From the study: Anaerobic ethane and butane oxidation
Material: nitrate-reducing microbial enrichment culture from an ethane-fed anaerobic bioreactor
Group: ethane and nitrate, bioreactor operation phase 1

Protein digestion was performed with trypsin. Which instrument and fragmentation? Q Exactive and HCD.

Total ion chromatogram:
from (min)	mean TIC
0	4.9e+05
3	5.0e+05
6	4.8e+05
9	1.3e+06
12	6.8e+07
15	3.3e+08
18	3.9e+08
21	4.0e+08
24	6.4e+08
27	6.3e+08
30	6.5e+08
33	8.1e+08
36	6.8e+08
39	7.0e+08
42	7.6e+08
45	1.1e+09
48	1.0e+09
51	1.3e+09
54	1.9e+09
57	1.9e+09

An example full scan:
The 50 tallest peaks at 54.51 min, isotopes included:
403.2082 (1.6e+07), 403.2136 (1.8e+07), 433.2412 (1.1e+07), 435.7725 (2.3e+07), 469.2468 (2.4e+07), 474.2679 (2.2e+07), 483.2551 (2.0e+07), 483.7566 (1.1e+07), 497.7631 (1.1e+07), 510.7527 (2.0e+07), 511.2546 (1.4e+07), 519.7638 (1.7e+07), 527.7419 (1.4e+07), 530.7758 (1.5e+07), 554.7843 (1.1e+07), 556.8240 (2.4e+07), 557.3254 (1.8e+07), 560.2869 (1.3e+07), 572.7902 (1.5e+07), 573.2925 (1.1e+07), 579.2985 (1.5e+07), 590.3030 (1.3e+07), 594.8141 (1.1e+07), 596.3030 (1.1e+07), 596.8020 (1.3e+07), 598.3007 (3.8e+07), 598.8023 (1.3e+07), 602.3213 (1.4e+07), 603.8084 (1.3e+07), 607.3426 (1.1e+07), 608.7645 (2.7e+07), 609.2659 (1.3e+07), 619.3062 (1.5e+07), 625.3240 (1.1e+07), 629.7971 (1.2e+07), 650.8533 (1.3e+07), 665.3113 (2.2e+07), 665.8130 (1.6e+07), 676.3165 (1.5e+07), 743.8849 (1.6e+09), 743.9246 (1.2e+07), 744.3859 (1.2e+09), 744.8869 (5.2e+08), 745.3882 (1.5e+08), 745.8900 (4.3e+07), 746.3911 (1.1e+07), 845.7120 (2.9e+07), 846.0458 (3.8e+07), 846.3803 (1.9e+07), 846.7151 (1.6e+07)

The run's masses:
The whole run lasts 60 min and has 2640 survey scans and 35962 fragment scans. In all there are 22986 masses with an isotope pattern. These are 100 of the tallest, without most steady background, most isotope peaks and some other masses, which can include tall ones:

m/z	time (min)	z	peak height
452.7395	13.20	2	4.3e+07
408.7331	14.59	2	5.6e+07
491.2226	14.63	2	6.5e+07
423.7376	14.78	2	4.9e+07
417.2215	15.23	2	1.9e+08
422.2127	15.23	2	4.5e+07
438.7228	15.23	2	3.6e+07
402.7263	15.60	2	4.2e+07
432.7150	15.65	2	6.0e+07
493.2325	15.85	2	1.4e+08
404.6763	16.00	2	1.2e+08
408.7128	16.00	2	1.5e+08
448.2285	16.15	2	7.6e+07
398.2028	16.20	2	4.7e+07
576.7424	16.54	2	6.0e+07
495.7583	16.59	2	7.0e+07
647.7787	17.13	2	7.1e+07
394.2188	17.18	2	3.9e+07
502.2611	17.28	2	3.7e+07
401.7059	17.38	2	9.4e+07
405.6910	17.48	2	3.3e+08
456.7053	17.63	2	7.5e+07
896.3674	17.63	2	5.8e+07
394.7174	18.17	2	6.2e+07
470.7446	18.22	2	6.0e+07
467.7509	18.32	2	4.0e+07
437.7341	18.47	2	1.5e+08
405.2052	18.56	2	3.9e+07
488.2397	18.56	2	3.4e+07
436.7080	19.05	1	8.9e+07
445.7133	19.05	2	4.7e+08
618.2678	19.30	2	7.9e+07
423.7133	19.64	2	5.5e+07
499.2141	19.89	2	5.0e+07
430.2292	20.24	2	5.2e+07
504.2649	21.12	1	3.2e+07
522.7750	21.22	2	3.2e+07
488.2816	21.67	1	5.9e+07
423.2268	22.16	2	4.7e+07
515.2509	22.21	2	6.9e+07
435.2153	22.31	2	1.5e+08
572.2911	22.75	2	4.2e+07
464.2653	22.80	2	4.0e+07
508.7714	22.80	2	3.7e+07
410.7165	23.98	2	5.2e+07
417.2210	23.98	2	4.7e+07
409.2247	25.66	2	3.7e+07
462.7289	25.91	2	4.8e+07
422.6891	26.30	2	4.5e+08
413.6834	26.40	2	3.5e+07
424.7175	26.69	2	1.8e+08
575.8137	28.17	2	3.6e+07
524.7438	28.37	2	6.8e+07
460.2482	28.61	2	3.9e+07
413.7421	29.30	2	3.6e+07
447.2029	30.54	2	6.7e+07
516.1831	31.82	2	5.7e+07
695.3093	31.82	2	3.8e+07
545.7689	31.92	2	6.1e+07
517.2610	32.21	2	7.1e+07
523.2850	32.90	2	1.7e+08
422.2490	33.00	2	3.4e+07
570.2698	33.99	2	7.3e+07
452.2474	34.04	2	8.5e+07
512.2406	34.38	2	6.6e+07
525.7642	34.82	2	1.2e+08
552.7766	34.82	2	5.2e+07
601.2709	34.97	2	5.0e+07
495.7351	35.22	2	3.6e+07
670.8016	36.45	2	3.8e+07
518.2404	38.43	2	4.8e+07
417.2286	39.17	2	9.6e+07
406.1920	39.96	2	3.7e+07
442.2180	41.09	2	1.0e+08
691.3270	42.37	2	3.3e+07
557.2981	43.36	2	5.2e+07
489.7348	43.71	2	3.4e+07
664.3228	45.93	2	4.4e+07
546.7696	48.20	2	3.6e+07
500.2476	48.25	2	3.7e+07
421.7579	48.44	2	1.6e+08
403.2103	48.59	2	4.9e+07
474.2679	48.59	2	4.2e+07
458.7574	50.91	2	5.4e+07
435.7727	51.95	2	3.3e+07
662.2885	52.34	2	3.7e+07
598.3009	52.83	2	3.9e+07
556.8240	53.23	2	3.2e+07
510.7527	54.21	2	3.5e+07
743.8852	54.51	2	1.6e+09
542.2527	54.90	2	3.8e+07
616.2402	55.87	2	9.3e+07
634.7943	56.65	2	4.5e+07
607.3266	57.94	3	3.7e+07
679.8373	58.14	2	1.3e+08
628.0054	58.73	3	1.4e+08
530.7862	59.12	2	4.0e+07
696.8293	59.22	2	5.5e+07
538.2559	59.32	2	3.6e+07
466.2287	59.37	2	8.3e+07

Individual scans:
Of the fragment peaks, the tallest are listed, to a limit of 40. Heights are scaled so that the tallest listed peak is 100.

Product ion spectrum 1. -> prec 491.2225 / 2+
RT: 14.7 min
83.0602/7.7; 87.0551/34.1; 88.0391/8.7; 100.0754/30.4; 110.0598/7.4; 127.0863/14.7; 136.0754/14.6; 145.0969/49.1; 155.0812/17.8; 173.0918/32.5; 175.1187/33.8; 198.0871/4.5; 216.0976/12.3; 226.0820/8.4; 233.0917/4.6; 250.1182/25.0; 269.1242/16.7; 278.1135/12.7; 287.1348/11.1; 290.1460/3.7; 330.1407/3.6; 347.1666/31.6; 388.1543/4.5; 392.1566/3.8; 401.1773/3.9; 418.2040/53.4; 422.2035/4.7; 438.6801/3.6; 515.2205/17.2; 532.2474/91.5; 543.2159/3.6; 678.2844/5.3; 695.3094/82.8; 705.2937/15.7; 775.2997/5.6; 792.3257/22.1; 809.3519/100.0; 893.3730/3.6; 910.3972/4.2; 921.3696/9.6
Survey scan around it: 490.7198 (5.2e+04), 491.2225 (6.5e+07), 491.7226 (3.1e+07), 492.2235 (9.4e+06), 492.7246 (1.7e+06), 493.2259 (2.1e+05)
Labelled peaks:
mz,ion
175.1187,y1 +R
290.1460,y2 +D
347.1666,y3 +G
418.2040,y4 +A
532.2474,y5 +N
695.3094,y6 +Y
809.3519,y7 +N
910.3972,y8 +T
173.0918,b2 +AT
287.1348,b3 +N
330.1407,y3-NH3
401.1773,y4-NH3
515.2205,y5-NH3
678.2844,y6-NH3
792.3257,y7-NH3
893.3730,y8-NH3
155.0812,b2-H2O
269.1242,b3-H2O
145.0969,a2
198.0871,int TN-H2O
216.0976,int TN
250.1182,int NY-CO
278.1135,int NY
392.1566,int NYN
87.0551,Imm-N
88.0391,Imm-D
136.0754,Imm-Y
Rank 1: ATNYNAGDR
Probability correct: 0.99

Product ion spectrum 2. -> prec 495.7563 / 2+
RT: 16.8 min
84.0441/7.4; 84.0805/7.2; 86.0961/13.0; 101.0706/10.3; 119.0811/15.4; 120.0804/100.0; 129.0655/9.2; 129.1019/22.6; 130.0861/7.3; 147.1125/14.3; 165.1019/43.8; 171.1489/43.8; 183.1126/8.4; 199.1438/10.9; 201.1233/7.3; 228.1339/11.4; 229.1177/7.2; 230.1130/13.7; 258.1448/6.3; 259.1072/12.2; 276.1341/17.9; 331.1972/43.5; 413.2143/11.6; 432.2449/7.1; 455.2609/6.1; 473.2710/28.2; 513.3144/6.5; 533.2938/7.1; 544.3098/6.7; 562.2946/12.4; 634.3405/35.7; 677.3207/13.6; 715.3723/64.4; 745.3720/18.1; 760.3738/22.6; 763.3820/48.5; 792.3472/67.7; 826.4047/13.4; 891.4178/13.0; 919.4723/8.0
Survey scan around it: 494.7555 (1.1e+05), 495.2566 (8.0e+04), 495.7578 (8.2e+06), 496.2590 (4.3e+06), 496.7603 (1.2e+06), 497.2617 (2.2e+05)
Labelled peaks:
mz,ion
147.1125,y1 +K
331.1972,y3 +PS
432.2449,y4 +T
533.2938,y5 +T
634.3405,y6 +T
763.3820,y7 +E
919.4723,y9 +GV
129.0655,b2 +AG
228.1339,b3 +V
129.1019,y1-H2O
130.0861,y1-NH3
258.1448,y5-H2O++
745.3720,y7-H2O
101.0706,a2
84.0441,Imm-E-H2O
84.0805,Imm-K-NH3
Rank 1: AGVETTTPSK
Probability correct: 0.99

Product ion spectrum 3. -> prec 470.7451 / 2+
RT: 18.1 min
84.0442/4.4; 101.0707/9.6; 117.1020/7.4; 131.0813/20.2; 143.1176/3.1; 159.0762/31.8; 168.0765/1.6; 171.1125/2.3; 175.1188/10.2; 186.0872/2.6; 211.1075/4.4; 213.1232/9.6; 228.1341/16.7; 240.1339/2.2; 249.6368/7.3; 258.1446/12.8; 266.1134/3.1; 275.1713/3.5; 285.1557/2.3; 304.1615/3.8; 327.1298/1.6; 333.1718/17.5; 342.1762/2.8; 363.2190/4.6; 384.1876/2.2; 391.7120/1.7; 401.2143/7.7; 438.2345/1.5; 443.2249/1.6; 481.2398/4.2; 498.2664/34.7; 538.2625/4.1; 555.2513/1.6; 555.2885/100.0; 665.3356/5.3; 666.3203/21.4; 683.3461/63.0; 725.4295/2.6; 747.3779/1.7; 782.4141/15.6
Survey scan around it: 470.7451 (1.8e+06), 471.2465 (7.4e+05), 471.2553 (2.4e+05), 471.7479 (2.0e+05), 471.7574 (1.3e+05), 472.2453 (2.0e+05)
Labelled peaks:
mz,ion
175.1188,y1 +R
304.1615,y2 +E
401.2143,y3 +P
498.2664,y4 +P
249.6368,y4++
555.2885,y5 +G
683.3461,y6 +Q
342.1762,y6++
782.4141,y7 +V
391.7120,y7++
159.0762,b2 +SA
258.1446,b3 +V
443.2249,b5 +QG
384.1876,y3-NH3
481.2398,y4-NH3
538.2625,y5-NH3
665.3356,y6-H2O
666.3203,y6-NH3
333.1718,y6-H2O++
240.1339,b3-H2O
131.0813,a2
143.1176,int AV-CO
171.1125,int AV
186.0872,int QG
228.1341,int VQ
285.1557,int VQG
84.0442,Imm-E-H2O
101.0707,Imm-Q
Rank 1: SAVQGPPER
Probability correct: 0.99

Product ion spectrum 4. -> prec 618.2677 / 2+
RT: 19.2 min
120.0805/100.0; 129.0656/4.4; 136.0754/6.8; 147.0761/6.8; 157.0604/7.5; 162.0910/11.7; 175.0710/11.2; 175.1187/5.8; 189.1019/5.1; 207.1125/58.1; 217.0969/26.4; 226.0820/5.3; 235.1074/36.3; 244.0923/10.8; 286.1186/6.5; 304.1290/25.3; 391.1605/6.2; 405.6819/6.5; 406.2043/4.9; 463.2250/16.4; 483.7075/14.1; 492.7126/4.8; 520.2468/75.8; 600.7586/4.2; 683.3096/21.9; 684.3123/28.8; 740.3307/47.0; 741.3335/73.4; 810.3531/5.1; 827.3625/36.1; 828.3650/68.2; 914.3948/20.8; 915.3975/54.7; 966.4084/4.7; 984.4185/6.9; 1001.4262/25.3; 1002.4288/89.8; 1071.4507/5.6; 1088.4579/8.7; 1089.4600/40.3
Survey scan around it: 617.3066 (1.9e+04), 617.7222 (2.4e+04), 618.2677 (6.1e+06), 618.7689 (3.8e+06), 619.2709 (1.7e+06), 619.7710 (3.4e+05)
Labelled peaks:
mz,ion
175.1187,y1 +R
406.2043,y4 +GSS
463.2250,y5 +G
520.2468,y6 +G
683.3096,y7 +Y
740.3307,y8 +G
827.3625,y9 +S
914.3948,y10 +S
1001.4262,y11 +S
1088.4579,y12 +S
235.1074,b2 +FS
217.0969,b2-H2O
304.1290,b3-H2O
391.1605,b4-H2O
207.1125,a2
147.0761,int SS-CO
157.0604,int SS-H2O
175.0710,int SS
120.0805,Imm-F
136.0754,Imm-Y
Rank 1: FSSSSGYGGGSSR
Probability correct: 0.99

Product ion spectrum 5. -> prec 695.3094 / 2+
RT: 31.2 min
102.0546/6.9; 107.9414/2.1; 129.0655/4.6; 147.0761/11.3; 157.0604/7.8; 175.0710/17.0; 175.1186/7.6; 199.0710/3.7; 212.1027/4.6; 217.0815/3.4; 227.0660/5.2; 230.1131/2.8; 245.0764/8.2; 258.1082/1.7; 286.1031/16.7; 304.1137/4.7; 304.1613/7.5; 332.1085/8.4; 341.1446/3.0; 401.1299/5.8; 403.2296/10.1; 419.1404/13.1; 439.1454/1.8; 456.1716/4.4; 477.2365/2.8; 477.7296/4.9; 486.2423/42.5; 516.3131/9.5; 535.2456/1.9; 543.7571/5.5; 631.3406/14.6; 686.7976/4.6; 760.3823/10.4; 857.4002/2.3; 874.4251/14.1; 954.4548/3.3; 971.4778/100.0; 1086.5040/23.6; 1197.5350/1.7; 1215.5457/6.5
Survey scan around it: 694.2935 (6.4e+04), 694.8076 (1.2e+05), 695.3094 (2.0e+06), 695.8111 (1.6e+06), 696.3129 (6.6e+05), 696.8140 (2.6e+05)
Labelled peaks:
mz,ion
175.1186,y1 +R
304.1613,y2 +E
403.2296,y3 +V
516.3131,y4 +I
631.3406,y5 +D
760.3823,y6 +E
874.4251,y7 +N
971.4778,y8 +P
486.2423,y8++
1086.5040,y9 +D
543.7571,y9++
1215.5457,y10 +E
175.0710,b2 +SS
304.1137,b3 +E
419.1404,b4 +D
857.4002,y7-NH3
954.4548,y8-NH3
477.2365,y8-H2O++
477.7296,y8-NH3++
535.2456,y9-NH3++
1197.5350,y10-H2O
157.0604,b2-H2O
286.1031,b3-H2O
401.1299,b4-H2O
147.0761,a2
686.7976,precursor-NH3++
199.0710,int SE-H2O
212.1027,int PN
217.0815,int SE
227.0660,int ED-H2O
245.0764,int ED
332.1085,int SED
341.1446,int PNE
456.1716,int EDPN
102.0546,Imm-E
Rank 1: SSEDPNEDIVER
Probability correct: 0.99

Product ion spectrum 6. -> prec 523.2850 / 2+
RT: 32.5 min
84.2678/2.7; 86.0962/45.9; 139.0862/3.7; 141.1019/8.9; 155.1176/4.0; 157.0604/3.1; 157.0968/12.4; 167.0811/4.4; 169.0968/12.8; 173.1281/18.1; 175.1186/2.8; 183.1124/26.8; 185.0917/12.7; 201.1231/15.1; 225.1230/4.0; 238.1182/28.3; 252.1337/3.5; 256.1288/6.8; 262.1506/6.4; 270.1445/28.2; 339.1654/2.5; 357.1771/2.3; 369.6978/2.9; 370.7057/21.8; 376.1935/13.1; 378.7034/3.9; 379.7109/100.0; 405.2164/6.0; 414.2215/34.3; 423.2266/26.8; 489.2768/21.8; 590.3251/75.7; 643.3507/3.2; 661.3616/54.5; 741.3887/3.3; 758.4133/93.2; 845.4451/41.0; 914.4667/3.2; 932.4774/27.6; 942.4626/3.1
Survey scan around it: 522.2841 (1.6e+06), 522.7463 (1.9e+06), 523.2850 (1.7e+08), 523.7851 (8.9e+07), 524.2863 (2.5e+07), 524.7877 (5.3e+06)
Labelled peaks:
mz,ion
175.1186,y1 +R
262.1506,y2 +S
376.1935,y3 +N
489.2768,y4 +L
590.3251,y5 +T
661.3616,y6 +A
758.4133,y7 +P
379.7109,y7++
845.4451,y8 +S
423.2266,y8++
932.4774,y9 +S
201.1231,b2 +LS
643.3507,y6-H2O
741.3887,y7-NH3
370.7057,y7-H2O++
414.2215,y8-H2O++
914.4667,y9-H2O
183.1124,b2-H2O
270.1445,b3-H2O
173.1281,a2
141.1019,int PA-CO
157.0968,int SP-CO
167.0811,int SP-H2O
169.0968,int PA
185.0917,int SP
238.1182,int SPA-H2O
256.1288,int SPA
357.1771,int SPAT
86.0962,Imm-L/I
Rank 1: LSSPATLNSR
Probability correct: 0.99

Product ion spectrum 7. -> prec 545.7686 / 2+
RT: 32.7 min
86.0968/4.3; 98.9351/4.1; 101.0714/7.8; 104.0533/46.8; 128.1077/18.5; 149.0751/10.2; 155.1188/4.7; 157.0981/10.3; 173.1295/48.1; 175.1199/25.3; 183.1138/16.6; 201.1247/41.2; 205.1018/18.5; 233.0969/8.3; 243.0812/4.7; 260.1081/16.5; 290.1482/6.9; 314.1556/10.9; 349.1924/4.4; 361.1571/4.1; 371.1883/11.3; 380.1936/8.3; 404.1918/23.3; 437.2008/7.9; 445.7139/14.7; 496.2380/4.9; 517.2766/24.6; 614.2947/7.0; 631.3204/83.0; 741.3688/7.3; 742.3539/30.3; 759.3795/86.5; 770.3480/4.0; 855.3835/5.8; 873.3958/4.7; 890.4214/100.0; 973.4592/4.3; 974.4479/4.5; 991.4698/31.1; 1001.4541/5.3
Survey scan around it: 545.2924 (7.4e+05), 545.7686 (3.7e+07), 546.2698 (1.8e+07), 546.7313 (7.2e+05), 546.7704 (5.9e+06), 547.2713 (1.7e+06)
Labelled peaks:
mz,ion
175.1199,y1 +R
290.1482,y2 +D
404.1918,y3 +N
517.2766,y4 +L
631.3204,y5 +N
759.3795,y6 +Q
380.1936,y6++
890.4214,y7 +M
445.7139,y7++
991.4698,y8 +T
496.2380,y8++
201.1247,b2 +VT
614.2947,y5-NH3
741.3688,y6-H2O
742.3539,y6-NH3
371.1883,y6-H2O++
873.3958,y7-NH3
437.2008,y7-NH3++
973.4592,y8-H2O
974.4479,y8-NH3
183.1138,b2-H2O
314.1556,b3-H2O
173.1295,a2
205.1018,int TM-CO
233.0969,int TM
260.1081,int MQ
361.1571,int TMQ
86.0968,Imm-L/I
101.0714,Imm-Q
104.0533,Imm-M
Rank 1: VTMQNLNDR
Probability correct: 0.99

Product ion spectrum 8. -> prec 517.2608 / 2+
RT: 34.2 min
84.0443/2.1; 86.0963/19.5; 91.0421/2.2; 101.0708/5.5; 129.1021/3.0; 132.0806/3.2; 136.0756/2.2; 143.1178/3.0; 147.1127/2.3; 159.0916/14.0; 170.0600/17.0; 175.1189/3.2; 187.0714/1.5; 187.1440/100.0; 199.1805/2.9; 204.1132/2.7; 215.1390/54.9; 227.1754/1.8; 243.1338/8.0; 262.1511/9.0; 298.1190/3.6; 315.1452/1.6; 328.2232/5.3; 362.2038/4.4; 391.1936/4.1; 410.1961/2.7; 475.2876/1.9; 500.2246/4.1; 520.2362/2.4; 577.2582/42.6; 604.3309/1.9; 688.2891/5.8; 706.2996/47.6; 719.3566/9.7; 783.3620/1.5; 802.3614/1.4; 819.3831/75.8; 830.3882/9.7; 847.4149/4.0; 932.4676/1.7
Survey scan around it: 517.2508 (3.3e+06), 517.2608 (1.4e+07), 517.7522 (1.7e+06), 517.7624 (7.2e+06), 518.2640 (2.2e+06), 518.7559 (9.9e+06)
Labelled peaks:
mz,ion
175.1189,y1 +R
262.1511,y2 +S
391.1936,y3 +E
520.2362,y4 +E
577.2582,y5 +G
706.2996,y6 +E
819.3831,y7 +L
410.1961,y7++
932.4676,y8 +L
215.1390,b2 +TL
328.2232,b3 +L
688.2891,y6-H2O
802.3614,y7-NH3
187.1440,a2
187.0714,int EG
199.1805,int LL-CO
227.1754,int LL
243.1338,int LE
84.0443,Imm-E-H2O
86.0963,Imm-L/I
Rank 1: TLLEGEESR
Probability correct: 0.99

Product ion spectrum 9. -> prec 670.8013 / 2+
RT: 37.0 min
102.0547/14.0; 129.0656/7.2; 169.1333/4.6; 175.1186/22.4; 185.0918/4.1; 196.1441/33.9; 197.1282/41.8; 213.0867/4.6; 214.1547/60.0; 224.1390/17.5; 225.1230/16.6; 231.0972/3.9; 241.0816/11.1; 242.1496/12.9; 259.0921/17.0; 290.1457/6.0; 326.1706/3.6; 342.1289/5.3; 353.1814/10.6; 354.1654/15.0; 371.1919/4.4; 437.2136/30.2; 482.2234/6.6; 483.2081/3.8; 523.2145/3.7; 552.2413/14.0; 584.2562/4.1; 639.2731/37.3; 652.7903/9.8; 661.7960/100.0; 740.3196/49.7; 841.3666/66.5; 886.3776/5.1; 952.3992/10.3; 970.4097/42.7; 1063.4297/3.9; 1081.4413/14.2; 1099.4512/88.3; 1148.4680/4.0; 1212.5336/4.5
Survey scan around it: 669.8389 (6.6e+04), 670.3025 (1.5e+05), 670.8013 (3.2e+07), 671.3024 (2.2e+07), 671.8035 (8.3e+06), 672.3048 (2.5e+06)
Labelled peaks:
mz,ion
175.1186,y1 +R
290.1457,y2 +D
437.2136,y3 +F
552.2413,y4 +D
639.2731,y5 +S
740.3196,y6 +T
841.3666,y7 +T
970.4097,y8 +E
1099.4512,y9 +E
1212.5336,y10 +I
242.1496,b2 +QI
371.1919,b3 +E
952.3992,y8-H2O
1081.4413,y9-H2O
224.1390,b2-H2O
225.1230,b2-NH3
353.1814,b3-H2O
354.1654,b3-NH3
482.2234,b4-H2O
483.2081,b4-NH3
584.2562,b5-NH3
886.3776,b8-H2O
1148.4680,b10-H2O
214.1547,a2
661.7960,precursor-H2O++
213.0867,int ET-H2O
231.0972,int ET
241.0816,int EE-H2O
259.0921,int EE
102.0547,Imm-E
Rank 1: QIEETTSDFDR
Probability correct: 0.99

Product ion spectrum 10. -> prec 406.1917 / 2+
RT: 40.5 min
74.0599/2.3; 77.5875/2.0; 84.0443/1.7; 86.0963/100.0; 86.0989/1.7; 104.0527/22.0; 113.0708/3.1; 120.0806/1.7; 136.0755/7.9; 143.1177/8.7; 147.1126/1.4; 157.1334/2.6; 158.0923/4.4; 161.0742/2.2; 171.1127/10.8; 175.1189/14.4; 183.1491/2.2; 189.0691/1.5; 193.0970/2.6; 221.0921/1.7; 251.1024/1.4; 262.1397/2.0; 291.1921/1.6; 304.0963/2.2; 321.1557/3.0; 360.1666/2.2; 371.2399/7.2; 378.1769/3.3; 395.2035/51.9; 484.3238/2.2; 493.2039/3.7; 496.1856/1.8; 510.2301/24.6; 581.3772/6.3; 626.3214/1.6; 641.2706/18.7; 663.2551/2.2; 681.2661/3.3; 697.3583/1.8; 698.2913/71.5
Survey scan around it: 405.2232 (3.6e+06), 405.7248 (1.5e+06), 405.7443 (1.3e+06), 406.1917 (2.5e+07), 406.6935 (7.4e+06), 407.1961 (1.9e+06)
Labelled peaks:
mz,ion
175.1189,y1 +R
395.2035,y3 +GY
510.2301,y4 +D
641.2706,y5 +M
698.2913,y6 +G
171.1127,b2 +LG
158.0923,y1-NH3
321.1557,y2-NH3
378.1769,y3-NH3
493.2039,y4-NH3
681.2661,y6-NH3
143.1177,a2
161.0742,int GM-CO
189.0691,int GM
193.0970,int GY-CO
221.0921,int GY
304.0963,int GMD
86.0963,Imm-L/I
104.0527,Imm-M
136.0755,Imm-Y
Rank 1: LGMDGYR
Probability correct: 0.99

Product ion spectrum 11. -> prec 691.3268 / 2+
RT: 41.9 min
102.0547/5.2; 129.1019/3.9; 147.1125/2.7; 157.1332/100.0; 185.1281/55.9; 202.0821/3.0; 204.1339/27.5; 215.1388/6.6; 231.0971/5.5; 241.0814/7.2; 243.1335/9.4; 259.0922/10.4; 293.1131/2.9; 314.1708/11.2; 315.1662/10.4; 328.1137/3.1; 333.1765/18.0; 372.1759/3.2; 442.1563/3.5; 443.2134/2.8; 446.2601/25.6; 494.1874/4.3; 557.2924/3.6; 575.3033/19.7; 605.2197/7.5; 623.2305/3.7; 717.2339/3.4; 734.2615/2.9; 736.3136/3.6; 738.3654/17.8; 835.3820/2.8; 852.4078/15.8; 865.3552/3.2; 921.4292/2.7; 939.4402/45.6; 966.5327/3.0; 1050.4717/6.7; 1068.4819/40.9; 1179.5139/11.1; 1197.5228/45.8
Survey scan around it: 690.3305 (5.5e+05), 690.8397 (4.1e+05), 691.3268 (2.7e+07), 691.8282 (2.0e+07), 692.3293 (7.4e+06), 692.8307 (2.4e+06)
Labelled peaks:
mz,ion
147.1125,y1 +K
204.1339,y2 +G
333.1765,y3 +E
446.2601,y4 +L
575.3033,y5 +E
738.3654,y6 +Y
852.4078,y7 +N
939.4402,y8 +S
1068.4819,y9 +E
1197.5228,y10 +E
185.1281,b2 +AL
314.1708,b3 +E
443.2134,b4 +E
129.1019,y1-H2O
315.1662,y3-H2O
557.2924,y5-H2O
835.3820,y7-NH3
921.4292,y8-H2O
1050.4717,y9-H2O
1179.5139,y10-H2O
157.1332,a2
202.0821,int SN
215.1388,int LE-CO
231.0971,int EE-CO
241.0814,int EE-H2O
243.1335,int LE
259.0922,int EE
293.1131,int YE
372.1759,int LEE
494.1874,int ESNY
102.0547,Imm-E
Rank 1: ALEESNYELEGK
Probability correct: 0.99

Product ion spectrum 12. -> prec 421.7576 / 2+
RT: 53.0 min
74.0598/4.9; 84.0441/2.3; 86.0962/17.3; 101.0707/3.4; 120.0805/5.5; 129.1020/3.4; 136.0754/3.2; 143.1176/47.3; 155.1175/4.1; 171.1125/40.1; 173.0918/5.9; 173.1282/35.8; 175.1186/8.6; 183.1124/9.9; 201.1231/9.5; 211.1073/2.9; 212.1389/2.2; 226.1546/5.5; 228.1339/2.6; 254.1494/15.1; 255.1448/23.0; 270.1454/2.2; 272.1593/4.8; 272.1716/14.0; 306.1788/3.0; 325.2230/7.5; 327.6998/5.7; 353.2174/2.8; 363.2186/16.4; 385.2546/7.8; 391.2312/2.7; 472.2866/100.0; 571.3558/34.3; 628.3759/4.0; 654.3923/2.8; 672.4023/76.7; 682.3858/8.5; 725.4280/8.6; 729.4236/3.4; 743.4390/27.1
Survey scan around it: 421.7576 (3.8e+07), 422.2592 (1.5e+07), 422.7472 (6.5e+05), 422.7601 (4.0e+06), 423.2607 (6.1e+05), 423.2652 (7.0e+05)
Labelled peaks:
mz,ion
175.1186,y1 +R
272.1716,y2 +P
385.2546,y3 +L
472.2866,y4 +S
672.4023,y6 +TV
743.4390,y7 +A
171.1125,b2 +VA
272.1593,b3 +T
255.1448,y2-NH3
228.1339,y4-NH3++
654.3923,y6-H2O
327.6998,y6-H2O++
725.4280,y7-H2O
363.2186,y7-H2O++
254.1494,b3-H2O
353.2174,b4-H2O
143.1176,a2
173.0918,int AT
173.1282,int TV-CO
183.1124,int TV-H2O
201.1231,int TV
74.0598,Imm-T
86.0962,Imm-L/I
Rank 1: VATVSLPR
Probability correct: 0.99

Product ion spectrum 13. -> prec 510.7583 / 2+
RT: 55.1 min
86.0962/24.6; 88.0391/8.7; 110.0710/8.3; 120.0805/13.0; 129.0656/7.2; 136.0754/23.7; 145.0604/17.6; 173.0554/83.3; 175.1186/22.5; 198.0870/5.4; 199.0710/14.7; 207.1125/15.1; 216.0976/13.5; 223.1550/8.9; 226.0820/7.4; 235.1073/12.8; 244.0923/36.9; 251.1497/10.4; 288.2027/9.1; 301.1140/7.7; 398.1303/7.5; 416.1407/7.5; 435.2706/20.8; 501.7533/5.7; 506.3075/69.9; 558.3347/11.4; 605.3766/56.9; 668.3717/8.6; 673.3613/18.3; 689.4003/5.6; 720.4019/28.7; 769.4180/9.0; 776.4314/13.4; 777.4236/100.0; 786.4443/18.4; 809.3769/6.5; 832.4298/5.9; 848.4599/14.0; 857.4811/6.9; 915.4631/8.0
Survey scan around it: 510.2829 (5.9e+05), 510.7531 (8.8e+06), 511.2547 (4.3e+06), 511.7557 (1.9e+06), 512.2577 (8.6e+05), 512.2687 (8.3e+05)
Labelled peaks:
mz,ion
175.1186,y1 +R
288.2027,y2 +I
435.2706,y3 +F
506.3075,y4 +A
605.3766,y5 +V
720.4019,y6 +D
777.4236,y7 +G
848.4599,y8 +A
173.0554,b2 +DG
244.0923,b3 +A
301.1140,b4 +G
416.1407,b5 +D
226.0820,b3-H2O
398.1303,b5-H2O
88.0391,a1
145.0604,a2
216.0976,a3
501.7533,precursor-H2O++
129.0656,int GA
86.0962,Imm-L/I
120.0805,Imm-F
Rank 1: DGAGDVAFIR
Probability correct: 0.99

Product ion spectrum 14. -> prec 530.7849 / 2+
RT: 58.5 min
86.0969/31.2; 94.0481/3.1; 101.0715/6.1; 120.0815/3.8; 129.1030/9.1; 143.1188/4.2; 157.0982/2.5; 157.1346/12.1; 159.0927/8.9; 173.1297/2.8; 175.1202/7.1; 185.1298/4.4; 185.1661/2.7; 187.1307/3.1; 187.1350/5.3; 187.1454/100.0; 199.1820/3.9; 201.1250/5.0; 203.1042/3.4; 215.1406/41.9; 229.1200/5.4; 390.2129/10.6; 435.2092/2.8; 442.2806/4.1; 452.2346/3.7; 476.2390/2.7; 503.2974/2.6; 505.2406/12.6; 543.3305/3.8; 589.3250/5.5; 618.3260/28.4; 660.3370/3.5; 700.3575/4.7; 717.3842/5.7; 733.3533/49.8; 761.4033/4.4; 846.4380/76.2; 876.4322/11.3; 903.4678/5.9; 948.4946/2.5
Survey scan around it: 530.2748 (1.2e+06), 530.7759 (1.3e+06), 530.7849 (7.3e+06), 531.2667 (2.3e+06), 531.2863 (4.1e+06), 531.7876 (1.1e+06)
Labelled peaks:
mz,ion
175.1202,y1 +R
390.2129,y3 +NT
505.2406,y4 +D
618.3260,y5 +I
733.3533,y6 +D
846.4380,y7 +L
215.1406,b2 +TL
187.1454,a2
201.1250,int LD-CO
229.1200,int LD
86.0969,Imm-L/I
Rank 1: TLLDIDNTR
Probability correct: 0.99

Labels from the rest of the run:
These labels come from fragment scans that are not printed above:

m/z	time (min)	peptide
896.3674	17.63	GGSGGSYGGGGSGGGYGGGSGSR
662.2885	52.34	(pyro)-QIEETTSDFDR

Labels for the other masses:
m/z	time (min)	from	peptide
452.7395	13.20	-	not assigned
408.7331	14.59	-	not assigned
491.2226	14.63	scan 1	ATNYNAGDR
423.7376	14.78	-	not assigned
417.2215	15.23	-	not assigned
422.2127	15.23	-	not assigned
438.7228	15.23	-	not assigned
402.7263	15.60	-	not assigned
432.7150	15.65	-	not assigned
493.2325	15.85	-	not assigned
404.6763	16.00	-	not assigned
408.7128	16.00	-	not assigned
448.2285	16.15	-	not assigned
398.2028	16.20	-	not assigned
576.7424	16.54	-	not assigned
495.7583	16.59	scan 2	AGVETTTPSK
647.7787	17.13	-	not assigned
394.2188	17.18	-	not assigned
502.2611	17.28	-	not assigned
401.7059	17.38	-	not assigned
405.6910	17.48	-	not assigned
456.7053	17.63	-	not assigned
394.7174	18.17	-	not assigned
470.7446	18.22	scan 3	SAVQGPPER
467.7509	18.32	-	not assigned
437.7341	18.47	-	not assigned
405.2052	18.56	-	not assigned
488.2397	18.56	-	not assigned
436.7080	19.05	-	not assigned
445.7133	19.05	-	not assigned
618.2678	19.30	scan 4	FSSSSGYGGGSSR
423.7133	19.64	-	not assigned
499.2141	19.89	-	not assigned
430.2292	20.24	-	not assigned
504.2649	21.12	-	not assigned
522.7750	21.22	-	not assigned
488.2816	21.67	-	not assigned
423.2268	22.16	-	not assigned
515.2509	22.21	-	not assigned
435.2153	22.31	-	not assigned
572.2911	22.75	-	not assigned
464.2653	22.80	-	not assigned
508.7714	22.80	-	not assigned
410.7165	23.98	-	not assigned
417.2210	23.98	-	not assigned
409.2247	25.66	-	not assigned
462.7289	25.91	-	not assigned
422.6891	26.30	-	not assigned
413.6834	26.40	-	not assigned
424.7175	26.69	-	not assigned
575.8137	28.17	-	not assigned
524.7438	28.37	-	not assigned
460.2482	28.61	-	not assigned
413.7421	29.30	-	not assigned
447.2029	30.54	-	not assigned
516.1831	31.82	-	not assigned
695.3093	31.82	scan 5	SSEDPNEDIVER
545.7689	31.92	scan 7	VTMQNLNDR
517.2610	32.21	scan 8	TLLEGEESR
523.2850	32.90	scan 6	LSSPATLNSR
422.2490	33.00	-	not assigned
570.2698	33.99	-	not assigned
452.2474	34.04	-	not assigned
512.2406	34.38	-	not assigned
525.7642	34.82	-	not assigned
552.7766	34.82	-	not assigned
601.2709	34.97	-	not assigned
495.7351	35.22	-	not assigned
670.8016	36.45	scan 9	QIEETTSDFDR
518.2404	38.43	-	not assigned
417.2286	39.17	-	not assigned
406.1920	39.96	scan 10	LGMDGYR
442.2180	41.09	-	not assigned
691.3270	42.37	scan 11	ALEESNYELEGK
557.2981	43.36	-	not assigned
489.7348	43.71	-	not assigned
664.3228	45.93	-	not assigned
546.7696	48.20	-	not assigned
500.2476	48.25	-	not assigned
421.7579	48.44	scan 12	VATVSLPR
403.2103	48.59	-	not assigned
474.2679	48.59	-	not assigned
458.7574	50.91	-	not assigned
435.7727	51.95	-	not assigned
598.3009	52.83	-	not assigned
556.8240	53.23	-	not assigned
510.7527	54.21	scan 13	DGAGDVAFIR
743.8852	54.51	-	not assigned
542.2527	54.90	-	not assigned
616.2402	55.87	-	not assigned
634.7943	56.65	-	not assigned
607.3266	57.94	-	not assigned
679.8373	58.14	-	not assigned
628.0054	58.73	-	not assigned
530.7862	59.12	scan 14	TLLDIDNTR
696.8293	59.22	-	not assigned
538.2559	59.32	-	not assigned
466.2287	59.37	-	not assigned